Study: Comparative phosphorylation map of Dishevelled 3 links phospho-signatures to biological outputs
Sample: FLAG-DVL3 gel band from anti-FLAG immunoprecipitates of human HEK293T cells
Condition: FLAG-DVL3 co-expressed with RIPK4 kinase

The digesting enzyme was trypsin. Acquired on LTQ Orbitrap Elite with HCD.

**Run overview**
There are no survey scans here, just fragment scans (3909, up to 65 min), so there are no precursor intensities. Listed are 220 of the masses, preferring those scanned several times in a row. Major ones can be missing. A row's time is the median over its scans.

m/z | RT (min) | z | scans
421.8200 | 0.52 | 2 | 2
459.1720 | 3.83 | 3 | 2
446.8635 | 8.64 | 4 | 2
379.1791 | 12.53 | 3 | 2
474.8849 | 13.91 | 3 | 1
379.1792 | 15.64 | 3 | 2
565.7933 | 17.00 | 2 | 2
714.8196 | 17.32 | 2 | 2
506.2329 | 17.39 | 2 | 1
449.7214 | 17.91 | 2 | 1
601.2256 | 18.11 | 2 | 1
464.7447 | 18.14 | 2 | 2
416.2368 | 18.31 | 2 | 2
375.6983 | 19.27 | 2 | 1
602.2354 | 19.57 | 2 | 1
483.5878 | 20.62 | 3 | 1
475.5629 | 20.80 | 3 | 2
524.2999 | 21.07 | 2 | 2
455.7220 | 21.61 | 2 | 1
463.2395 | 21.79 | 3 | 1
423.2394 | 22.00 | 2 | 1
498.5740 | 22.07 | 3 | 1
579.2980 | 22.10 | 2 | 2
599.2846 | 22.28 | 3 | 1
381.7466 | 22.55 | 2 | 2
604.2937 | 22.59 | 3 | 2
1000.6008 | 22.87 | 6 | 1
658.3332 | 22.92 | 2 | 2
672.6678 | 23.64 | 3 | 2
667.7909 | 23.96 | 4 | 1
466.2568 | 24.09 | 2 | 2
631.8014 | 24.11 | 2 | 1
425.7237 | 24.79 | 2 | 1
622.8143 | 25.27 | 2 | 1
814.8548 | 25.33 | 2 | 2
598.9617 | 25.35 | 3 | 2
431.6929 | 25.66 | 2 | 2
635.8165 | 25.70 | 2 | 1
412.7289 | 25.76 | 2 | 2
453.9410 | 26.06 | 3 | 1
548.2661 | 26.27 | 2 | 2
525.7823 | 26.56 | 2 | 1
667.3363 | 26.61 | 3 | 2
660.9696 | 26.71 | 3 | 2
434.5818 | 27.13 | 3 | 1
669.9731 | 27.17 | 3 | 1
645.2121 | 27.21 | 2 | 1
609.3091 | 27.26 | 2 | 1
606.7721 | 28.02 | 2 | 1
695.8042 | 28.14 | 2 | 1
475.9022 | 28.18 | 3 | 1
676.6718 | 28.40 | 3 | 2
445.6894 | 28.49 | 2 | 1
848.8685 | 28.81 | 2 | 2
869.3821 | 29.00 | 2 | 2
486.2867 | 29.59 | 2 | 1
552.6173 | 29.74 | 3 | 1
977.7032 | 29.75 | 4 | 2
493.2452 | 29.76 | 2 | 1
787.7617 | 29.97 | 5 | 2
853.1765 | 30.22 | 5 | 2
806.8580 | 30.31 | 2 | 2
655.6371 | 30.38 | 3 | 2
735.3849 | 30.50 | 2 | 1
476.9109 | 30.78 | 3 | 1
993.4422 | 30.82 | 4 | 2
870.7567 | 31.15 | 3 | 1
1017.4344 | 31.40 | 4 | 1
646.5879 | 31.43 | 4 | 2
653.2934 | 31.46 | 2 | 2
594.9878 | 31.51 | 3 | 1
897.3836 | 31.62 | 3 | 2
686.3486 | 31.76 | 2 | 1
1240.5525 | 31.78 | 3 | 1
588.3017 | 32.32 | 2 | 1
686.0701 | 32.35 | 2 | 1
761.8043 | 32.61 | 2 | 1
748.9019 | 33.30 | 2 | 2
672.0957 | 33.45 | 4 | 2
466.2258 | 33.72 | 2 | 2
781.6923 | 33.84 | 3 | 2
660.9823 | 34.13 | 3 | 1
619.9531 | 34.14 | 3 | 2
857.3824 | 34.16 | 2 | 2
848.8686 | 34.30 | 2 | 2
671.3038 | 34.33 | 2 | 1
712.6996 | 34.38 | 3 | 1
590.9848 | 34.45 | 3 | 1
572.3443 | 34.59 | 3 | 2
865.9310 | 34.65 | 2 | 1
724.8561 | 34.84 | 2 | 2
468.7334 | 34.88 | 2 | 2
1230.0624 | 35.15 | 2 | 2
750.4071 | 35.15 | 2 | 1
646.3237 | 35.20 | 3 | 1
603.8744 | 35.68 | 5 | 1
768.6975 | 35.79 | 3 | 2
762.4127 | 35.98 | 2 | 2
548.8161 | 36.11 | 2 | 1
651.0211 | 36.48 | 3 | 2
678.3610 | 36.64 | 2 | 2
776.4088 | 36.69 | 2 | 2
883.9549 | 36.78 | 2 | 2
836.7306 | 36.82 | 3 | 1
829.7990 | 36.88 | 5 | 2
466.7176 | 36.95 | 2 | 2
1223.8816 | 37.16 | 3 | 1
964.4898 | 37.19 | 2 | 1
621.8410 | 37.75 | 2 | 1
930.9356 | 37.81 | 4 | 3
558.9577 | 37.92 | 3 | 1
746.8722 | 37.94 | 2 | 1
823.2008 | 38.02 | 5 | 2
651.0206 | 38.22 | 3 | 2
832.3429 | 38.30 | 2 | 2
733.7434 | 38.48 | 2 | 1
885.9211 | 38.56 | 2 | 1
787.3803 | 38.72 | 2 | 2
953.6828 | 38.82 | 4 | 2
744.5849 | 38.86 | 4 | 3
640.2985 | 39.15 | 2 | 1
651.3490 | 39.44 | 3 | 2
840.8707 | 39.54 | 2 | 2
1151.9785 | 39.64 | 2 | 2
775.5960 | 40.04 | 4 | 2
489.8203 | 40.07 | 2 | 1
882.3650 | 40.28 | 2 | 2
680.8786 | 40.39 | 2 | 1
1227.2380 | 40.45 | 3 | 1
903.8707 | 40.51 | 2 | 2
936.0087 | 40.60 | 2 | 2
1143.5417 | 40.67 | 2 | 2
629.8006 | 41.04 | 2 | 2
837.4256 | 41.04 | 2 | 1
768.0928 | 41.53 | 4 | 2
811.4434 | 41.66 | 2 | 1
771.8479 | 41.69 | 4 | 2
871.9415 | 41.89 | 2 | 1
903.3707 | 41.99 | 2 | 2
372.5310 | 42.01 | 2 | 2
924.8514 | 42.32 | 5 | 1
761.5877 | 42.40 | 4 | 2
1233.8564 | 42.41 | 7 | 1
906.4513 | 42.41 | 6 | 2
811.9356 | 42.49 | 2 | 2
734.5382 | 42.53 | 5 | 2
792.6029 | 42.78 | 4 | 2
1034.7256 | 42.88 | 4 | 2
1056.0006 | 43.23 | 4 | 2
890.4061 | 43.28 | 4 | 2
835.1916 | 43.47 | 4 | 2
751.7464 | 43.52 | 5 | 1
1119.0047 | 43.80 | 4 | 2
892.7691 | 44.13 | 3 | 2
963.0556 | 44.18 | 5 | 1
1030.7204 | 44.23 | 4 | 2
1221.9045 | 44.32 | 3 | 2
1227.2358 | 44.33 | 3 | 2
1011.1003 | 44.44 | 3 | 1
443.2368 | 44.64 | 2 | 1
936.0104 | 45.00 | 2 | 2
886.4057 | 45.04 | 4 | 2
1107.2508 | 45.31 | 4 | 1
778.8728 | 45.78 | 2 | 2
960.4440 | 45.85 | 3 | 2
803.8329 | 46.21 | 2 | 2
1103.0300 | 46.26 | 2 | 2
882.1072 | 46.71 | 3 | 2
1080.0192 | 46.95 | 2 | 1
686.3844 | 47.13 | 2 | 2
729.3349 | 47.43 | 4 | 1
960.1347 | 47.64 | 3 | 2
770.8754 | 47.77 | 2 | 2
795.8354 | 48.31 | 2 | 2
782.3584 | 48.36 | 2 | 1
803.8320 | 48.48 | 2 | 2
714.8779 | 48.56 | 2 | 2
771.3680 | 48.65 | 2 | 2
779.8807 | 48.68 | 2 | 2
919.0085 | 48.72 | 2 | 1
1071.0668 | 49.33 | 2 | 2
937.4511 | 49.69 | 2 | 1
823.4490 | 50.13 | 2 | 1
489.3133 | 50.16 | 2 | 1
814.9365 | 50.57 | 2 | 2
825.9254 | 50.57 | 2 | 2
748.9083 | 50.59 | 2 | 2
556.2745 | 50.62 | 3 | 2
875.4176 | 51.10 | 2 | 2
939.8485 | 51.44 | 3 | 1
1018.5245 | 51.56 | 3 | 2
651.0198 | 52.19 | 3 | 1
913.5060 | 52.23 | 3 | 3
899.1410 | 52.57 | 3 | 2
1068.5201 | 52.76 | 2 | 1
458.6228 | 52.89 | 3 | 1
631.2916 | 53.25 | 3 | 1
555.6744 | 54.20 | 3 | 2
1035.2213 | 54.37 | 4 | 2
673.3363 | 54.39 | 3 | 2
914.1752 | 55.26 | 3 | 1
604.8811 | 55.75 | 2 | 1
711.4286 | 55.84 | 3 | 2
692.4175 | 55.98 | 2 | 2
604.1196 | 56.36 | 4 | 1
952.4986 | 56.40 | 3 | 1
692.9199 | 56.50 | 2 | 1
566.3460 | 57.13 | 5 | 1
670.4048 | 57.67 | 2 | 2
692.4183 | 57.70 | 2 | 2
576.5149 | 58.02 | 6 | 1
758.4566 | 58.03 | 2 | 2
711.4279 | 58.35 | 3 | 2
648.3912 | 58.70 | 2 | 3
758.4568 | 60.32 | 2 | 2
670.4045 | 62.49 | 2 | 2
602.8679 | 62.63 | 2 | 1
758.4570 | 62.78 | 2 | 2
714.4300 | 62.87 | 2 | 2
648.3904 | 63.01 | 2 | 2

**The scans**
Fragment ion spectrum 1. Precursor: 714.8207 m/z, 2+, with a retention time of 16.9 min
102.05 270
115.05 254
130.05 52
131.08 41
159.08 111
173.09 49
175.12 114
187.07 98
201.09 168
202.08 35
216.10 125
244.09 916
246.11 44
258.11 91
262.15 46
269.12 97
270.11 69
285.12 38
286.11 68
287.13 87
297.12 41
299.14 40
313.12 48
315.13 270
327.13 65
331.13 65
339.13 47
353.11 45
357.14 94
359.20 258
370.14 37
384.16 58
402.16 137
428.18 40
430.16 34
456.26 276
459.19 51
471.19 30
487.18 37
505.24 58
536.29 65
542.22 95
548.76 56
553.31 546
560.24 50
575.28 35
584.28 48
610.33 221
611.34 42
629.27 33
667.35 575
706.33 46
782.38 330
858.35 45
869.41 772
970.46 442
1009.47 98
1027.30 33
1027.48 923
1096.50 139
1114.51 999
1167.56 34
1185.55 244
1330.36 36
Candidate: GGEASGTSDGGPPPSR (prob. 99%)
Fragment assignments:
102.05 imm E
115.05 b(2)
131.08 int(AS-CO)
159.08 int(AS)
173.09 int(EA-CO)
175.12 y(1)
187.07 int(GE)
201.09 int(EA)
216.10 a(3)
244.09 b(3)
246.11 int(SGT)
258.11 int(GEA)
262.15 y(2)
287.13 a(4)
297.12 b(4)-H2O
315.13 b(4)
327.13 int(DGGP)
359.20 y(3)
384.16 b(5)-H2O
402.16 b(5)
456.26 y(4)
542.22 b(7)-H2O
553.31 y(5)
584.28 y(13)-H2O 2+
610.33 y(6)
667.35 y(7)
782.38 y(8)
869.41 y(9)
970.46 y(10)
1009.47 y(11)-H2O
1027.48 y(11)
1096.50 y(12)-H2O
1114.51 y(12)
1185.55 y(13)

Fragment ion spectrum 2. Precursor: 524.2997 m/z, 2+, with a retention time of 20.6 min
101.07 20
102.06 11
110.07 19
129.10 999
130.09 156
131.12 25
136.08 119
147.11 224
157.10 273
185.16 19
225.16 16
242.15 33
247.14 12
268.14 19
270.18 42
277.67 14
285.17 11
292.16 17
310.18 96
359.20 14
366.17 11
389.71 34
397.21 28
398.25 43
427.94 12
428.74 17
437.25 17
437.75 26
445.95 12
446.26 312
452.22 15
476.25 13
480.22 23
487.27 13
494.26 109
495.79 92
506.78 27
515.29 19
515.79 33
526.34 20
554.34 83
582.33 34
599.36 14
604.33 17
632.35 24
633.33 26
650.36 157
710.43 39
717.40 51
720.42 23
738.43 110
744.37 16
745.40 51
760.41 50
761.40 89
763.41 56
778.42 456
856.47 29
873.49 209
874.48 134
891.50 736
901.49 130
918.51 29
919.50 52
Candidate: GVLQRPSYK (prob. 99%)
Fragment assignments:
101.07 imm Q
129.10 a(2)
130.09 y(1)-NH3
136.08 imm Y
147.11 y(1)
157.10 b(2)
242.15 int(LQ)
270.18 b(3)
277.67 b(5) 2+
285.17 int(QR)
292.16 y(2)-H2O
310.18 y(2)
389.71 y(6) 2+
397.21 y(3)
398.25 int(LQR)
437.25 y(7)-H2O 2+
437.75 y(7)-NH3 2+
446.26 y(7) 2+
476.25 y(4)-H2O
487.27 y(8)-NH3 2+
494.26 y(4)
495.79 y(8) 2+
515.29 precursor-H2O 2+
515.79 precursor-NH3 2+
526.34 a(5)
554.34 b(5)
632.35 y(5)-H2O
633.33 y(5)-NH3
650.36 y(5)
710.43 a(7)
720.42 b(7)-H2O
738.43 b(7)
760.41 y(6)-H2O
761.40 y(6)-NH3
778.42 y(6)
873.49 y(7)-H2O
874.48 y(7)-NH3
891.50 y(7)
901.49 b(8)

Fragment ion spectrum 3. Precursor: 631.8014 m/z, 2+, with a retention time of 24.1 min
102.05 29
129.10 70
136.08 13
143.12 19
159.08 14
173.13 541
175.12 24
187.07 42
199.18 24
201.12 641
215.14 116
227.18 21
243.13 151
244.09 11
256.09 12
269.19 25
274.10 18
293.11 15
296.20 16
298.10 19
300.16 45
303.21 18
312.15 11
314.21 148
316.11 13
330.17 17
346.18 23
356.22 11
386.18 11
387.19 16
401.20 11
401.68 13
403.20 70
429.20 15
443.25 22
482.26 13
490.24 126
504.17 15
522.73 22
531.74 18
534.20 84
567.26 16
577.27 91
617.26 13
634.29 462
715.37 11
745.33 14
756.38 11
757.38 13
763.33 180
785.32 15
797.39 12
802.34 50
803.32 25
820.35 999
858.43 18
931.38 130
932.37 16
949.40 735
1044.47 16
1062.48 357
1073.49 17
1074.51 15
Candidate: SLLEGEGSSGGGGR (prob. 99%)
Fragment assignments:
102.05 imm E
159.08 int(EG-CO)
173.13 a(2)
175.12 y(1)
187.07 int(EG)
199.18 int(LL-CO)
201.12 b(2)
215.14 int(LE-CO)
227.18 int(LL)
243.13 int(LE)
244.09 int(GEG)
256.09 int(EGS-H2O)
274.10 int(EGS)
296.20 b(3)-H2O
298.10 int(EGE-H2O)
300.16 int(LEG)
314.21 b(3)
316.11 int(EGE)
346.18 y(4)
356.22 int(LLE)
386.18 y(5)-NH3
401.68 y(10)-H2O 2+
403.20 y(5)
429.20 int(LEGE)
443.25 b(4)
482.26 b(5)-H2O
490.24 y(6)
522.73 y(12)-H2O 2+
531.74 y(12) 2+
577.27 y(7)
617.26 y(8)-NH3
634.29 y(8)
763.33 y(9)
802.34 y(10)-H2O
803.32 y(10)-NH3
820.35 y(10)
931.38 y(11)-H2O
932.37 y(11)-NH3
949.40 y(11)
1044.47 y(12)-H2O
1062.48 y(12)

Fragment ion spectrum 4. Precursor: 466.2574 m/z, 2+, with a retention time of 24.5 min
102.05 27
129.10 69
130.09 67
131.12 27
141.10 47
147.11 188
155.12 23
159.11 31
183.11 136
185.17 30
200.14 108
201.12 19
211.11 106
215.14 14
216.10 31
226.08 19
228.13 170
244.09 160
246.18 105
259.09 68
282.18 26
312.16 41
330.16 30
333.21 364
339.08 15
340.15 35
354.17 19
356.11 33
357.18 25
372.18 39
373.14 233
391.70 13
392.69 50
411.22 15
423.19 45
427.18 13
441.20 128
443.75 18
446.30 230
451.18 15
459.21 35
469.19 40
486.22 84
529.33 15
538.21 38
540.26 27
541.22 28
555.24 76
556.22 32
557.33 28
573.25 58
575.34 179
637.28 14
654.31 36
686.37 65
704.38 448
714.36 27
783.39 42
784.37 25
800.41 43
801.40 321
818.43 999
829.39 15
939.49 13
Candidate: INEEISVK (prob. 99%)
Fragment assignments:
102.05 imm E
129.10 y(1)-H2O
130.09 y(1)-NH3
147.11 y(1)
183.11 int(IS-H2O)
200.14 a(2)
201.12 int(IS)
211.11 b(2)-NH3
215.14 y(4)-NH3 2+
216.10 int(NE-CO)
226.08 int(NE-H2O)
228.13 b(2)
244.09 int(NE)
246.18 y(2)
259.09 int(EE)
312.16 int(EIS-H2O)
330.16 int(EIS)
333.21 y(3)
340.15 b(3)-NH3
354.17 int(EEI-H2O)
357.18 b(3)
372.18 int(EEI)
373.14 int(NEE)
446.30 y(4)
459.21 int(EEIS)
469.19 b(4)-NH3
486.22 b(4)
557.33 y(5)-H2O
575.34 y(5)
686.37 y(6)-H2O
704.38 y(6)
800.41 y(7)-H2O
801.40 y(7)-NH3
818.43 y(7)

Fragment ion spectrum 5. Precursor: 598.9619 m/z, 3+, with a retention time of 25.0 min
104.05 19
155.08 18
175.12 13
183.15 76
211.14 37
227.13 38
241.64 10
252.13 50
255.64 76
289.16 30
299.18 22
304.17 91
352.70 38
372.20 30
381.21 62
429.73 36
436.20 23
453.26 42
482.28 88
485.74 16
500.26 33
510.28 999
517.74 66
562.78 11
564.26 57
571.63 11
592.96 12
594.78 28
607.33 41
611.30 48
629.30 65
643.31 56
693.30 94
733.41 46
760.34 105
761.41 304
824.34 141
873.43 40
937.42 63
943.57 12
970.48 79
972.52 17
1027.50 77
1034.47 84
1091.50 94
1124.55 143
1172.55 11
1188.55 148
Candidate: R(me2)GGPGGPPGPLMEQM(ox)GGR (prob. 85%)
Fragment assignments:
104.05 imm M
155.08 int(GP)
175.12 y(1)
183.15 int(PL-CO)
211.14 int(PL)
227.13 b(5) 2+
252.13 int(GPP)
255.64 b(6) 2+
289.16 y(3)
299.18 b(3)
304.17 b(7) 2+
352.70 b(8) 2+
372.20 b(9)-H2O 2+
381.21 b(9) 2+
429.73 b(10) 2+
436.20 y(4)
453.26 b(5)
482.28 a(6)
485.74 y(9)-CH4SO 2+
500.26 y(5)-CH4SO
510.28 b(6)
517.74 y(9) 2+
562.78 y(11)-CH4SO 2+
564.26 y(5)
592.96 precursor-H2O 3+
594.78 y(11) 2+
607.33 b(7)
611.30 y(12)-CH4SO 2+
629.30 y(6)-CH4SO
643.31 y(12) 2+
693.30 y(6)
733.41 a(9)
760.34 y(7)-CH4SO
761.41 b(9)
824.34 y(7)
873.43 y(8)-CH4SO
937.42 y(8)
970.48 y(9)-CH4SO
1027.50 y(10)-CH4SO
1034.47 y(9)
1091.50 y(10)
1124.55 y(11)-CH4SO
1188.55 y(11)

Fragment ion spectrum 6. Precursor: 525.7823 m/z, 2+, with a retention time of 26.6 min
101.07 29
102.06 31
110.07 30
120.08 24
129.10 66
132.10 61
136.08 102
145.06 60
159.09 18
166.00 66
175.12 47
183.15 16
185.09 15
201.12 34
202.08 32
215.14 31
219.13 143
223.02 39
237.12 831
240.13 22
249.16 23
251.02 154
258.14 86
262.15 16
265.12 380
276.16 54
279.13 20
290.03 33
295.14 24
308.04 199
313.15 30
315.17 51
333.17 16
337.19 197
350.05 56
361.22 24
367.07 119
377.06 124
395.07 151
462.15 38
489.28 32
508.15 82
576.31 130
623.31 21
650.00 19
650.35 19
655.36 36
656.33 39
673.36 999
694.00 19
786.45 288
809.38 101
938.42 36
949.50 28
Candidate: TYLPSQVSR (prob. 99%)
Fragment assignments:
101.07 imm Q
136.08 imm Y
175.12 y(1)
185.09 int(PS)
237.12 a(2)
262.15 y(2)
265.12 b(2)
295.14 int(PSQ-H2O)
313.15 int(PSQ)
315.17 int(SQV)
337.19 y(6) 2+
361.22 y(3)
489.28 y(4)
576.31 y(5)
655.36 y(6)-H2O
656.33 y(6)-NH3
673.36 y(6)
786.45 y(7)

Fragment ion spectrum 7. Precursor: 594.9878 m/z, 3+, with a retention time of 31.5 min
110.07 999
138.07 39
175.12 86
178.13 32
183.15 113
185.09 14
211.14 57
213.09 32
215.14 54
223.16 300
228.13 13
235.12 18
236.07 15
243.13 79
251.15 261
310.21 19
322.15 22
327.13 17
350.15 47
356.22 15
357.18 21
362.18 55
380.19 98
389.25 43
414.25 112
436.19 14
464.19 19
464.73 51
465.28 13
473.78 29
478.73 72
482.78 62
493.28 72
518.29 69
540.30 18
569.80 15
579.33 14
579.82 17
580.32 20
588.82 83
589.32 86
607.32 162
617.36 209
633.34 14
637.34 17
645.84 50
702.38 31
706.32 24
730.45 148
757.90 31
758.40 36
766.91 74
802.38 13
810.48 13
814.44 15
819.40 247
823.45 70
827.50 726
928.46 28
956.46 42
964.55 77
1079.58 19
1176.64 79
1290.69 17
Candidate: HLEINPDHPIVETLR (prob. 99%)
Fragment assignments:
110.07 imm H
175.12 y(1)
183.15 int(PI-CO)
185.09 int(PD-CO)
211.14 int(PI)
213.09 int(PD)
215.14 int(TL)
223.16 a(2)
228.13 int(IN)
235.12 int(HP)
243.13 int(LE)
251.15 b(2)
310.21 int(PIV)
327.13 int(NPD)
350.15 int(PDH)
356.22 int(LEI)
357.18 int(EIN)
362.18 b(3)-H2O
380.19 b(3)
389.25 y(3)
414.25 y(7) 2+
464.19 int(NPDH)
465.28 a(4)
473.78 y(8)-H2O 2+
478.73 b(8) 2+
482.78 y(8) 2+
493.28 b(4)
518.29 y(4)
540.30 int(PIVET)
579.33 a(5)
579.82 y(10)-H2O 2+
580.32 y(10)-H2O 2+ isotope
588.82 y(10) 2+
589.32 y(10) 2+ isotope
607.32 b(5)
617.36 y(5)
633.34 b(11) 2+
637.34 y(11)-NH3 2+
645.84 y(11) 2+
702.38 y(12) 2+
730.45 y(6)
757.90 y(13)-H2O 2+
758.40 y(13)-NH3 2+
766.91 y(13) 2+
802.38 b(7)-NH3
814.44 y(14)-H2O 2+
819.40 b(7)
823.45 y(14) 2+
827.50 y(7)
928.46 a(8)
956.46 b(8)
964.55 y(8)
1079.58 y(9)
1176.64 y(10)
1290.69 y(11)

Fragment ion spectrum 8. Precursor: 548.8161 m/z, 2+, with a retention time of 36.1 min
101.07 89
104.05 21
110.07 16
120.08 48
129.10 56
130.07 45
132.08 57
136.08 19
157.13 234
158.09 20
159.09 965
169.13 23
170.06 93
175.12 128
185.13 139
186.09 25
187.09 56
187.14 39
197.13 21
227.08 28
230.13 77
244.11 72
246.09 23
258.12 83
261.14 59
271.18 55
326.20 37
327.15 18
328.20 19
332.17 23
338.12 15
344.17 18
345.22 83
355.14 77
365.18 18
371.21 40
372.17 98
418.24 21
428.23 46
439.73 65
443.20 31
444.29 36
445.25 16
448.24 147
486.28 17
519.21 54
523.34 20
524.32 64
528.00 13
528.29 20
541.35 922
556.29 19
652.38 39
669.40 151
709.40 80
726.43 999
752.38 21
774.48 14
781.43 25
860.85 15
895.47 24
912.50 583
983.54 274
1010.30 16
Candidate: LAWGQPVGLR (prob. 99%)
Fragment assignments:
101.07 imm Q
157.13 a(2)
158.09 y(1)-NH3
159.09 imm W
169.13 int(PV-CO)
175.12 y(1)
185.13 b(2)
186.09 int(GQ)
197.13 int(PV)
230.13 int(AW-CO)
244.11 int(WG)
258.12 int(AW)
271.18 y(5) 2+
328.20 y(3)-NH3
345.22 y(3)
371.21 b(3)
372.17 int(WGQ)
428.23 b(4)
443.20 int(AWGQ)
444.29 y(4)
448.24 y(8)-NH3 2+
524.32 y(5)-NH3
528.29 a(5)
541.35 y(5)
556.29 b(5)
652.38 y(6)-NH3
669.40 y(6)
709.40 y(7)-NH3
726.43 y(7)
895.47 y(8)-NH3
912.50 y(8)
983.54 y(9)

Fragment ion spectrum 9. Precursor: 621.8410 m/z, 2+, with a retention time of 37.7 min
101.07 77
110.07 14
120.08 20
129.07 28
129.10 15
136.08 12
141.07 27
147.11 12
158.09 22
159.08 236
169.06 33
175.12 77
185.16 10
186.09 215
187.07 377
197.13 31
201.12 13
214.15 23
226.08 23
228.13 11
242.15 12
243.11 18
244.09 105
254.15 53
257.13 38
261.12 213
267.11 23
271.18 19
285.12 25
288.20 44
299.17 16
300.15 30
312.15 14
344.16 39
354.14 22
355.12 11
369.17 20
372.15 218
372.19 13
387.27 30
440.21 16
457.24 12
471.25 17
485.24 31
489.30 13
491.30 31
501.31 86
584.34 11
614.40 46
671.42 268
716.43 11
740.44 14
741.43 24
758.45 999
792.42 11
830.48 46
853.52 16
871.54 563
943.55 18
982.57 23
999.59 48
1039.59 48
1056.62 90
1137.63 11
Candidate: DAGQISGLNVLR (prob. 99%)
Fragment assignments:
101.07 imm Q
129.07 int(AG)
158.09 y(1)-NH3
159.08 a(2)
169.06 b(2)-H2O
175.12 y(1)
186.09 int(GQ)
187.07 b(2)
201.12 int(IS)
214.15 int(QI-CO)
226.08 b(3)-H2O
228.13 int(LN)
242.15 int(QI)
244.09 b(3)
257.13 int(AGQ)
271.18 y(2)-NH3
288.20 y(2)
299.17 int(GQI)
344.16 a(4)
354.14 b(4)-H2O
355.12 b(4)-NH3
372.15 b(4)
372.19 int(SGLN)
387.27 y(3)
457.24 a(5)
485.24 b(5)
491.30 y(9)-H2O 2+
501.31 y(4)
614.40 y(5)
671.42 y(6)
740.44 y(7)-H2O
741.43 y(7)-NH3
758.45 y(7)
853.52 y(8)-H2O
871.54 y(8)
982.57 y(9)-NH3
999.59 y(9)
1039.59 y(10)-NH3
1056.62 y(10)

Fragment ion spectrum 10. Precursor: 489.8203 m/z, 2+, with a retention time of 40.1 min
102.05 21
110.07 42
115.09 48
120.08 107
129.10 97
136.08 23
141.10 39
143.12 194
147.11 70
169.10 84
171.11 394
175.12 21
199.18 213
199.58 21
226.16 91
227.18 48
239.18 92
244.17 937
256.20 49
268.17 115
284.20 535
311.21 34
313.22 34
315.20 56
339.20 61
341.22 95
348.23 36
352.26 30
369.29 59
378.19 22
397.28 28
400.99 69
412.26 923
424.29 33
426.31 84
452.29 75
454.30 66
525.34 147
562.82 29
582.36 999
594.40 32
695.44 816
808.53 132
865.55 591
Candidate: LGLLGLPAPK (prob. 99%)
Fragment assignments:
129.10 y(1)-H2O
141.10 int(PA-CO)
143.12 a(2)
147.11 y(1)
169.10 int(PA)
171.11 b(2)
199.18 int(LL-CO)
226.16 y(2)-H2O
227.18 int(LL)
244.17 y(2)
256.20 a(3)
268.17 int(GLP)
284.20 b(3)
315.20 y(3)
339.20 int(GLPA)
341.22 int(GLLG)
348.23 y(7) 2+
369.29 a(4)
397.28 b(4)
412.26 y(4)
426.31 a(5)
454.30 b(5)
525.34 y(5)
582.36 y(6)
695.44 y(7)
808.53 y(8)
865.55 y(9)

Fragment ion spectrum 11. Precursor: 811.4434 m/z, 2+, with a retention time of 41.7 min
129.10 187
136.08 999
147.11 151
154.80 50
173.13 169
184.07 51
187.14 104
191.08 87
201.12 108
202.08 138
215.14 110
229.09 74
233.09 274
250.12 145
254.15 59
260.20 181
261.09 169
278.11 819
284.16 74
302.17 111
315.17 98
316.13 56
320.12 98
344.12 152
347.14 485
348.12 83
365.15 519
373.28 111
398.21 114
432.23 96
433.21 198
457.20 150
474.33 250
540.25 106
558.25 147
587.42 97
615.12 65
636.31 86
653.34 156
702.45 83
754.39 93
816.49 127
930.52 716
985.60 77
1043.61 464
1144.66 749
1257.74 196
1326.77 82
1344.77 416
Candidate: YNSLTINNDITLLK (prob. 99%)
Fragment assignments:
129.10 y(1)-H2O
136.08 imm Y
147.11 y(1)
173.13 int(SL-CO)
184.07 int(NS-H2O)
187.14 int(LT-CO)
201.12 int(SL)
202.08 int(NS)
215.14 int(LT)
229.09 int(NN)
250.12 a(2)
260.20 y(2)
261.09 b(2)-NH3
278.11 b(2)
284.16 int(SLT-H2O)
302.17 int(SLT)
315.17 int(NSL)
344.12 int(NND)
347.14 b(3)-H2O
348.12 b(3)-NH3
365.15 b(3)
373.28 y(3)
457.20 int(INND)
474.33 y(4)
930.52 y(8)
1043.61 y(9)
1144.66 y(10)
1257.74 y(11)
1326.77 y(12)-H2O
1344.77 y(12)

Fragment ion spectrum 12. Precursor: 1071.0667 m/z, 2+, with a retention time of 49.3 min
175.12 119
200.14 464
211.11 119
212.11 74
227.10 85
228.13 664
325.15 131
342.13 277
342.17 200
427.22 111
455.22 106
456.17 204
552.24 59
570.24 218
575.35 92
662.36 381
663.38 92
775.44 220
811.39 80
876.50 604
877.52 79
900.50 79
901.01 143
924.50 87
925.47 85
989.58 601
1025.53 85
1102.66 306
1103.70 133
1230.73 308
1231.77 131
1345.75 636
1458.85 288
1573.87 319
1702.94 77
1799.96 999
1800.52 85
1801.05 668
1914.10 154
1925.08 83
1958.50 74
Candidate: NLNPEDIDQLITISGMVIR (prob. 99%)
Fragment assignments:
175.12 y(1)
200.14 a(2)
211.11 b(2)-NH3
227.10 int(PE)
228.13 b(2)
325.15 b(3)-NH3
342.13 int(PED)
342.17 b(3)
456.17 int(NPED)
570.24 int(PEDID)
662.36 y(6)
775.44 y(7)
876.50 y(8)
989.58 y(9)
1102.66 y(10)
1230.73 y(11)
1345.75 y(12)
1458.85 y(13)
1573.87 y(14)
1799.96 y(16)

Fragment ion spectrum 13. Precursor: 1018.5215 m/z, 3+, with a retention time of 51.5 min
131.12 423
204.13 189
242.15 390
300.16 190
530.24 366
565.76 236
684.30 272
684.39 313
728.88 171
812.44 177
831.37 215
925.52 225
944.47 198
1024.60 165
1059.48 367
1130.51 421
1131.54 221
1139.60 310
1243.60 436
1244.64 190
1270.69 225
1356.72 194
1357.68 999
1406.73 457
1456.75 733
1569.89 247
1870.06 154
Candidate: IQPGSQQADFLDALIVSMDVIQHETIGK (prob. 90%)
Fragment assignments:
204.13 y(2)
242.15 b(2)
300.16 int(LDA)
728.88 y(13) 2+
812.44 y(7)
925.52 y(8)
1139.60 y(10)
1357.68 y(12)
1406.73 y(26) 2+
1456.75 y(13)

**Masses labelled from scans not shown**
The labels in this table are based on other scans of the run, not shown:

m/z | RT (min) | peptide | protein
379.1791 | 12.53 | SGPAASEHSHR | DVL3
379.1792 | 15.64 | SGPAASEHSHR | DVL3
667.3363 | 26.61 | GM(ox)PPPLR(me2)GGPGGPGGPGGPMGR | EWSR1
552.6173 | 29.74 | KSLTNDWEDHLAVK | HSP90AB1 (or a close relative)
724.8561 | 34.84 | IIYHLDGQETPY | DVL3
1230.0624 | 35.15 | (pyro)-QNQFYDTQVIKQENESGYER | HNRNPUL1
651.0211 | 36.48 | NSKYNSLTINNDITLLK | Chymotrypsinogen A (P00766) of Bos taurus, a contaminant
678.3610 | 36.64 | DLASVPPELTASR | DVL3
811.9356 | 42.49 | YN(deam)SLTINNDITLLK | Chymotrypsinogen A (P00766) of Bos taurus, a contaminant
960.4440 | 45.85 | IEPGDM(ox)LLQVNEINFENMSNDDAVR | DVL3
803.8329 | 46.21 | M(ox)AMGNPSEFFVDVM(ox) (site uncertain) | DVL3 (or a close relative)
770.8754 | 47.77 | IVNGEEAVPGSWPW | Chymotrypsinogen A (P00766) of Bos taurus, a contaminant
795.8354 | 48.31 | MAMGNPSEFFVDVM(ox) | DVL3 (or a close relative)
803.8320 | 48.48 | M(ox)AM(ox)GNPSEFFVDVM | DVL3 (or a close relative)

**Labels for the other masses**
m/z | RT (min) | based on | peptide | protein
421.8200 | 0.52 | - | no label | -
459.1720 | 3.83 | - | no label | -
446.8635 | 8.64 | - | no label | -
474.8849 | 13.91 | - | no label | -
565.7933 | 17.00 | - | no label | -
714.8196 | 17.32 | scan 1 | GGEASGTSDGGPPPSR | DVL2
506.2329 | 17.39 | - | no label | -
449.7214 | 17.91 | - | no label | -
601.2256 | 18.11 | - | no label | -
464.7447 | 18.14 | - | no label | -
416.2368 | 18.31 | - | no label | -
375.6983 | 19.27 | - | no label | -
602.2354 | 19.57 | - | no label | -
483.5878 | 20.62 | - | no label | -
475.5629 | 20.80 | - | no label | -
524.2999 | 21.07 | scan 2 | GVLQRPSYK | DVL3
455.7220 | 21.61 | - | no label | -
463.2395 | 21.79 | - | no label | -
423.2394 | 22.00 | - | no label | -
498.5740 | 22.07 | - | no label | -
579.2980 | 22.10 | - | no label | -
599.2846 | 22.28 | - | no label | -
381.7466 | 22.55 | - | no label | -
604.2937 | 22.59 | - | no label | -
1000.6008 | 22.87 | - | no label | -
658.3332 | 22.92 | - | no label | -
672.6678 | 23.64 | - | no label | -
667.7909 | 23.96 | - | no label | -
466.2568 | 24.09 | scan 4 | INEEISVK | HNRNPUL1
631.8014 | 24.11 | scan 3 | SLLEGEGSSGGGGR | KRT10 (or a close relative), a contaminant
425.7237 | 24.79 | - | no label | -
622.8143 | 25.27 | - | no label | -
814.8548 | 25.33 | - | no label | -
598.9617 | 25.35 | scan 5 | R(me2)GGPGGPPGPLMEQM(ox)GGR | EWSR1
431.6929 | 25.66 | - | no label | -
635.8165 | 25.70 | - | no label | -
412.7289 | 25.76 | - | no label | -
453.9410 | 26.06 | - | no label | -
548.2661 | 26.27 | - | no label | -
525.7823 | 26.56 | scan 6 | TYLPSQVSR | COPB2
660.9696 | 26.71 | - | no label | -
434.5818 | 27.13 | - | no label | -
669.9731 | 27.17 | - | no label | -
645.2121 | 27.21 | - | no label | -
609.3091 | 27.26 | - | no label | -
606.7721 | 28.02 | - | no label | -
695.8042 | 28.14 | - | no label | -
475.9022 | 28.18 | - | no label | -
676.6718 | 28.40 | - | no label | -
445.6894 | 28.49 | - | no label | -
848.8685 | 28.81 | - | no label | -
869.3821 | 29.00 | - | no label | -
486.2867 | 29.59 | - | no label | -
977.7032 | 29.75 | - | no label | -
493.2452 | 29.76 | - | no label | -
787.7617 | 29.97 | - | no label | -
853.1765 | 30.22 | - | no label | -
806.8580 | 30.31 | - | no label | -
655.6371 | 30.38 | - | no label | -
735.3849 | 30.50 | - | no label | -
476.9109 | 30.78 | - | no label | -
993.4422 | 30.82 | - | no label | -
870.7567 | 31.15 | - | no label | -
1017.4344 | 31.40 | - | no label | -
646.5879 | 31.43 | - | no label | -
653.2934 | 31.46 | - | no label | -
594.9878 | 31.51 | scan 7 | HLEINPDHPIVETLR | HSP90AB1
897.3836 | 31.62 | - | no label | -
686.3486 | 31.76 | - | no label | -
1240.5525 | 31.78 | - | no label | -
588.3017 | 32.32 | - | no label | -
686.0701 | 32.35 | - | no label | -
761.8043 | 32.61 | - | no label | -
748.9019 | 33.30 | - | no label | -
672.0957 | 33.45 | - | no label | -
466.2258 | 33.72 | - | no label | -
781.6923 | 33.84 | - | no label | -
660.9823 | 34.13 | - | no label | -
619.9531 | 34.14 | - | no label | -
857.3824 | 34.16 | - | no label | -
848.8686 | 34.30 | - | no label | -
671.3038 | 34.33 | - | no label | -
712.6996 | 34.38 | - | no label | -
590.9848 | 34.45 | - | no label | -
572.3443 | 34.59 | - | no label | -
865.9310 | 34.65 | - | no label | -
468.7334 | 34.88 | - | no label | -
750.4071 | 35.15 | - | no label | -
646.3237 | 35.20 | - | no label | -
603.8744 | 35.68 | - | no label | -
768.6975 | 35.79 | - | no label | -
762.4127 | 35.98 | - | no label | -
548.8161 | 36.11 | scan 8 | LAWGQPVGLR | QARS1
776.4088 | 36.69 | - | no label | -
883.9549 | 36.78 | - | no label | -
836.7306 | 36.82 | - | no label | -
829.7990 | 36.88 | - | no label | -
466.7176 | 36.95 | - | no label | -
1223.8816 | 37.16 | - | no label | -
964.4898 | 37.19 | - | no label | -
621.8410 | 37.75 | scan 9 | DAGQISGLNVLR | HSPA9
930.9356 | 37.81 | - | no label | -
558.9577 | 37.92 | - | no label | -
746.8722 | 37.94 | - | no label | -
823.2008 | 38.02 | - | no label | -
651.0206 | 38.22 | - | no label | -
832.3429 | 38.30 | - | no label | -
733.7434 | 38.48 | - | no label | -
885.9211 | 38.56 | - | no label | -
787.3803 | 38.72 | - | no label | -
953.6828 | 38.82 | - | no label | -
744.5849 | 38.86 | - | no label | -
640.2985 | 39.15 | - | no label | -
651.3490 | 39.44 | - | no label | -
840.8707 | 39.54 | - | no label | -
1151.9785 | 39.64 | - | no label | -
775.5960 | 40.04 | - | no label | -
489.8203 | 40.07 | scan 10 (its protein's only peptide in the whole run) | LGLLGLPAPK | CDC5L (rests on one peptide)
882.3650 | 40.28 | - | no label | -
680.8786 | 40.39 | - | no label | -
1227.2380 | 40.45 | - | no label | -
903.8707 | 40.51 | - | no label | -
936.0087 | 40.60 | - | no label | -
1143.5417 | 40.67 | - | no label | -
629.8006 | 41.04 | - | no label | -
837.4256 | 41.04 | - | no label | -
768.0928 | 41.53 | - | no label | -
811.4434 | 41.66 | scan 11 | YNSLTINNDITLLK | Chymotrypsinogen A (P00766) of Bos taurus, a contaminant
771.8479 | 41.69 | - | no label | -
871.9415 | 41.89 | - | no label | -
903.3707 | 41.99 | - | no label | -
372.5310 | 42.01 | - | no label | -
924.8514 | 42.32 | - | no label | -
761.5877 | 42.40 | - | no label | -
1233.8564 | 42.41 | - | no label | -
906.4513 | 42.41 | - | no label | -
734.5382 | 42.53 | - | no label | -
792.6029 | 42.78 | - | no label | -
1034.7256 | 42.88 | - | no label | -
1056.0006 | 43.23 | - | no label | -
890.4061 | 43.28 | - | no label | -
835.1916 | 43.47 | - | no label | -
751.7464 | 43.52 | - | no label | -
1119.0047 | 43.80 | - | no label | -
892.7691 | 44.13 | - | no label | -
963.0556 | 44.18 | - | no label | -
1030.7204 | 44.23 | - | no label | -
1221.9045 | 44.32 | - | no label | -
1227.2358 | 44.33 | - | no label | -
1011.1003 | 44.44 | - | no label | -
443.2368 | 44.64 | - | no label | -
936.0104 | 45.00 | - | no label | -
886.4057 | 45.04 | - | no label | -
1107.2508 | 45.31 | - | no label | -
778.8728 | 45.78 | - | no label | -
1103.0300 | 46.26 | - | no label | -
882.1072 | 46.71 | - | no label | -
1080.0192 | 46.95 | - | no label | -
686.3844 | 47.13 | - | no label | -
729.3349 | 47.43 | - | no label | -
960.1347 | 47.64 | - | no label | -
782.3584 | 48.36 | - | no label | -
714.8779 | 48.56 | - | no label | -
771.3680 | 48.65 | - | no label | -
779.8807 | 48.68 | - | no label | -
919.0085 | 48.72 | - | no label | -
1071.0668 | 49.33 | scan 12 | NLNPEDIDQLITISGMVIR | MCM4
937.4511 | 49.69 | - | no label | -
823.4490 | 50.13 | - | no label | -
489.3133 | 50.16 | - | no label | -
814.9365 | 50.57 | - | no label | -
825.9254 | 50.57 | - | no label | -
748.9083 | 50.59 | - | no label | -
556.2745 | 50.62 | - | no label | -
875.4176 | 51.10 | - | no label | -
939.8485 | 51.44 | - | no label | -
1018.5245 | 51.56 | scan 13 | IQPGSQQADFLDALIVSMDVIQHETIGK | XRCC5
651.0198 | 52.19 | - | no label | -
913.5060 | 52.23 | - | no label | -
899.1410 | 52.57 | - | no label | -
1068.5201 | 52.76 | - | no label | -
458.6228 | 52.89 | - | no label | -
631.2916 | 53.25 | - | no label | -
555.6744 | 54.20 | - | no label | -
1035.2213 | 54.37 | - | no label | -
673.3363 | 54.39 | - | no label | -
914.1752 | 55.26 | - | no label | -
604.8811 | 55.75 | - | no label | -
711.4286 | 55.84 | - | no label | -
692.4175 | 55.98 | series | probably a PEG-type polymer or detergent, one of a series 44.026 Da apart in neutral mass | -
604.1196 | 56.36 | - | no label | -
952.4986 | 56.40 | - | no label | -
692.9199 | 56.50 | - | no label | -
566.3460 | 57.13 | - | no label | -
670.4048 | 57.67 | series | probably a PEG-type polymer or detergent, one of a series 44.026 Da apart in neutral mass | -
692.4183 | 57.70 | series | probably a PEG-type polymer or detergent, one of a series 44.026 Da apart in neutral mass | -
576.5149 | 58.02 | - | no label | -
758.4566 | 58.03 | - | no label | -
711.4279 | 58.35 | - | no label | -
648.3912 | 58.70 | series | probably a PEG-type polymer or detergent, one of a series 44.026 Da apart in neutral mass | -
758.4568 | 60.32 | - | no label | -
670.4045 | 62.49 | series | probably a PEG-type polymer or detergent, one of a series 44.026 Da apart in neutral mass | -
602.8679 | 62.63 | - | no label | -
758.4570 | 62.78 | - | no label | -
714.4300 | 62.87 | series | probably a PEG-type polymer or detergent, one of a series 44.026 Da apart in neutral mass | -
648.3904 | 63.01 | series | probably a PEG-type polymer or detergent, one of a series 44.026 Da apart in neutral mass | -

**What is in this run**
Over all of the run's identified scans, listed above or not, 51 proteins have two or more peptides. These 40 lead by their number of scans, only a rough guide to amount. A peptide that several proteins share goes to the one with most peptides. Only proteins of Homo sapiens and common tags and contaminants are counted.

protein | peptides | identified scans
Segment polarity protein dishevelled homolog DVL-3 (DVL3, Q92997) | 68 | 98
Heterogeneous nuclear ribonucleoprotein U-like protein 1 (HNRNPUL1, Q9BUJ2) | 42 | 51
Heat shock protein HSP 90-beta (HSP90AB1, P08238) | 41 | 45
Chymotrypsinogen A (P00766, Bos taurus), a common contaminant | 22 | 28
Elongation factor 2 (EEF2, P13639) | 25 | 25
N-alpha-acetyltransferase 15, NatA auxiliary subunit (NAA15, Q9BXJ9) | 21 | 24
Segment polarity protein dishevelled homolog DVL-2 (DVL2, O14641) | 20 | 24
X-ray repair cross-complementing protein 5 (XRCC5, P13010) | 20 | 23
Keratin, type II cytoskeletal 1 (KRT1, P04264), a common contaminant | 22 | 22
DnaJ homolog subfamily C member 10 (DNAJC10, Q8IXB1) | 21 | 22
RNA-binding protein EWS (EWSR1, Q01844) | 15 | 21
DNA replication licensing factor MCM5 (MCM5, P33992) | 19 | 19
Heat shock protein HSP 90-alpha (HSP90AA1, P07900) | 15 | 16
Endoplasmin (HSP90B1, P14625) | 15 | 15
Keratin, type I cytoskeletal 10 (KRT10, P13645), a common contaminant | 14 | 15
Keratin, type II cytoskeletal 2 epidermal (KRT2, P35908), a common contaminant | 12 | 12
Glycogen phosphorylase, liver form (PYGL, P06737) | 12 | 12
Receptor-interacting serine/threonine-protein kinase 4 (RIPK4, P57078) | 12 | 12
DNA replication licensing factor MCM4 (MCM4, P33991) | 10 | 12
Ribonucleoside-diphosphate reductase large subunit (RRM1, P23921) | 11 | 11
Interleukin enhancer-binding factor 3 (ILF3, Q12906) | 10 | 11
26S proteasome non-ATPase regulatory subunit 2 (PSMD2, Q13200) | 10 | 10
Stress-70 protein, mitochondrial (HSPA9, P38646) | 9 | 10
Importin subunit beta-1 (KPNB1, Q14974) | 9 | 10
Methionine--tRNA ligase, cytoplasmic (MARS1, P56192) | 9 | 9
Nucleolar RNA helicase 2 (DDX21, Q9NR30) | 9 | 9
Nucleolin (NCL, P19338) | 8 | 8
Exportin-2 (CSE1L, P55060) | 8 | 8
Keratin, type I cytoskeletal 9 (KRT9, P35527), a common contaminant | 7 | 7
Albumin (ALB, P02769, Bos taurus), a common contaminant | 7 | 7
Trypsin (P00761, Sus scrofa), a common contaminant | 7 | 7
Zinc phosphodiesterase ELAC protein 2 (ELAC2, Q9BQ52) | 6 | 6
Coatomer subunit gamma-1 (COPG1, Q9Y678) | 6 | 6
FACT complex subunit SSRP1 (SSRP1, Q08945) | 6 | 6
Progranulin (GRN, P28799) | 6 | 6
Puromycin-sensitive aminopeptidase (NPEPPS, P55786) | 6 | 6
RNA-binding protein FUS (FUS, P35637) | 5 | 5
ATP-dependent RNA helicase DDX1 (DDX1, Q92499) | 5 | 5
Cold shock domain-containing protein E1 (CSDE1, O75534) | 4 | 4
Sodium/potassium-transporting ATPase subunit alpha-1 (ATP1A1, P05023) | 4 | 4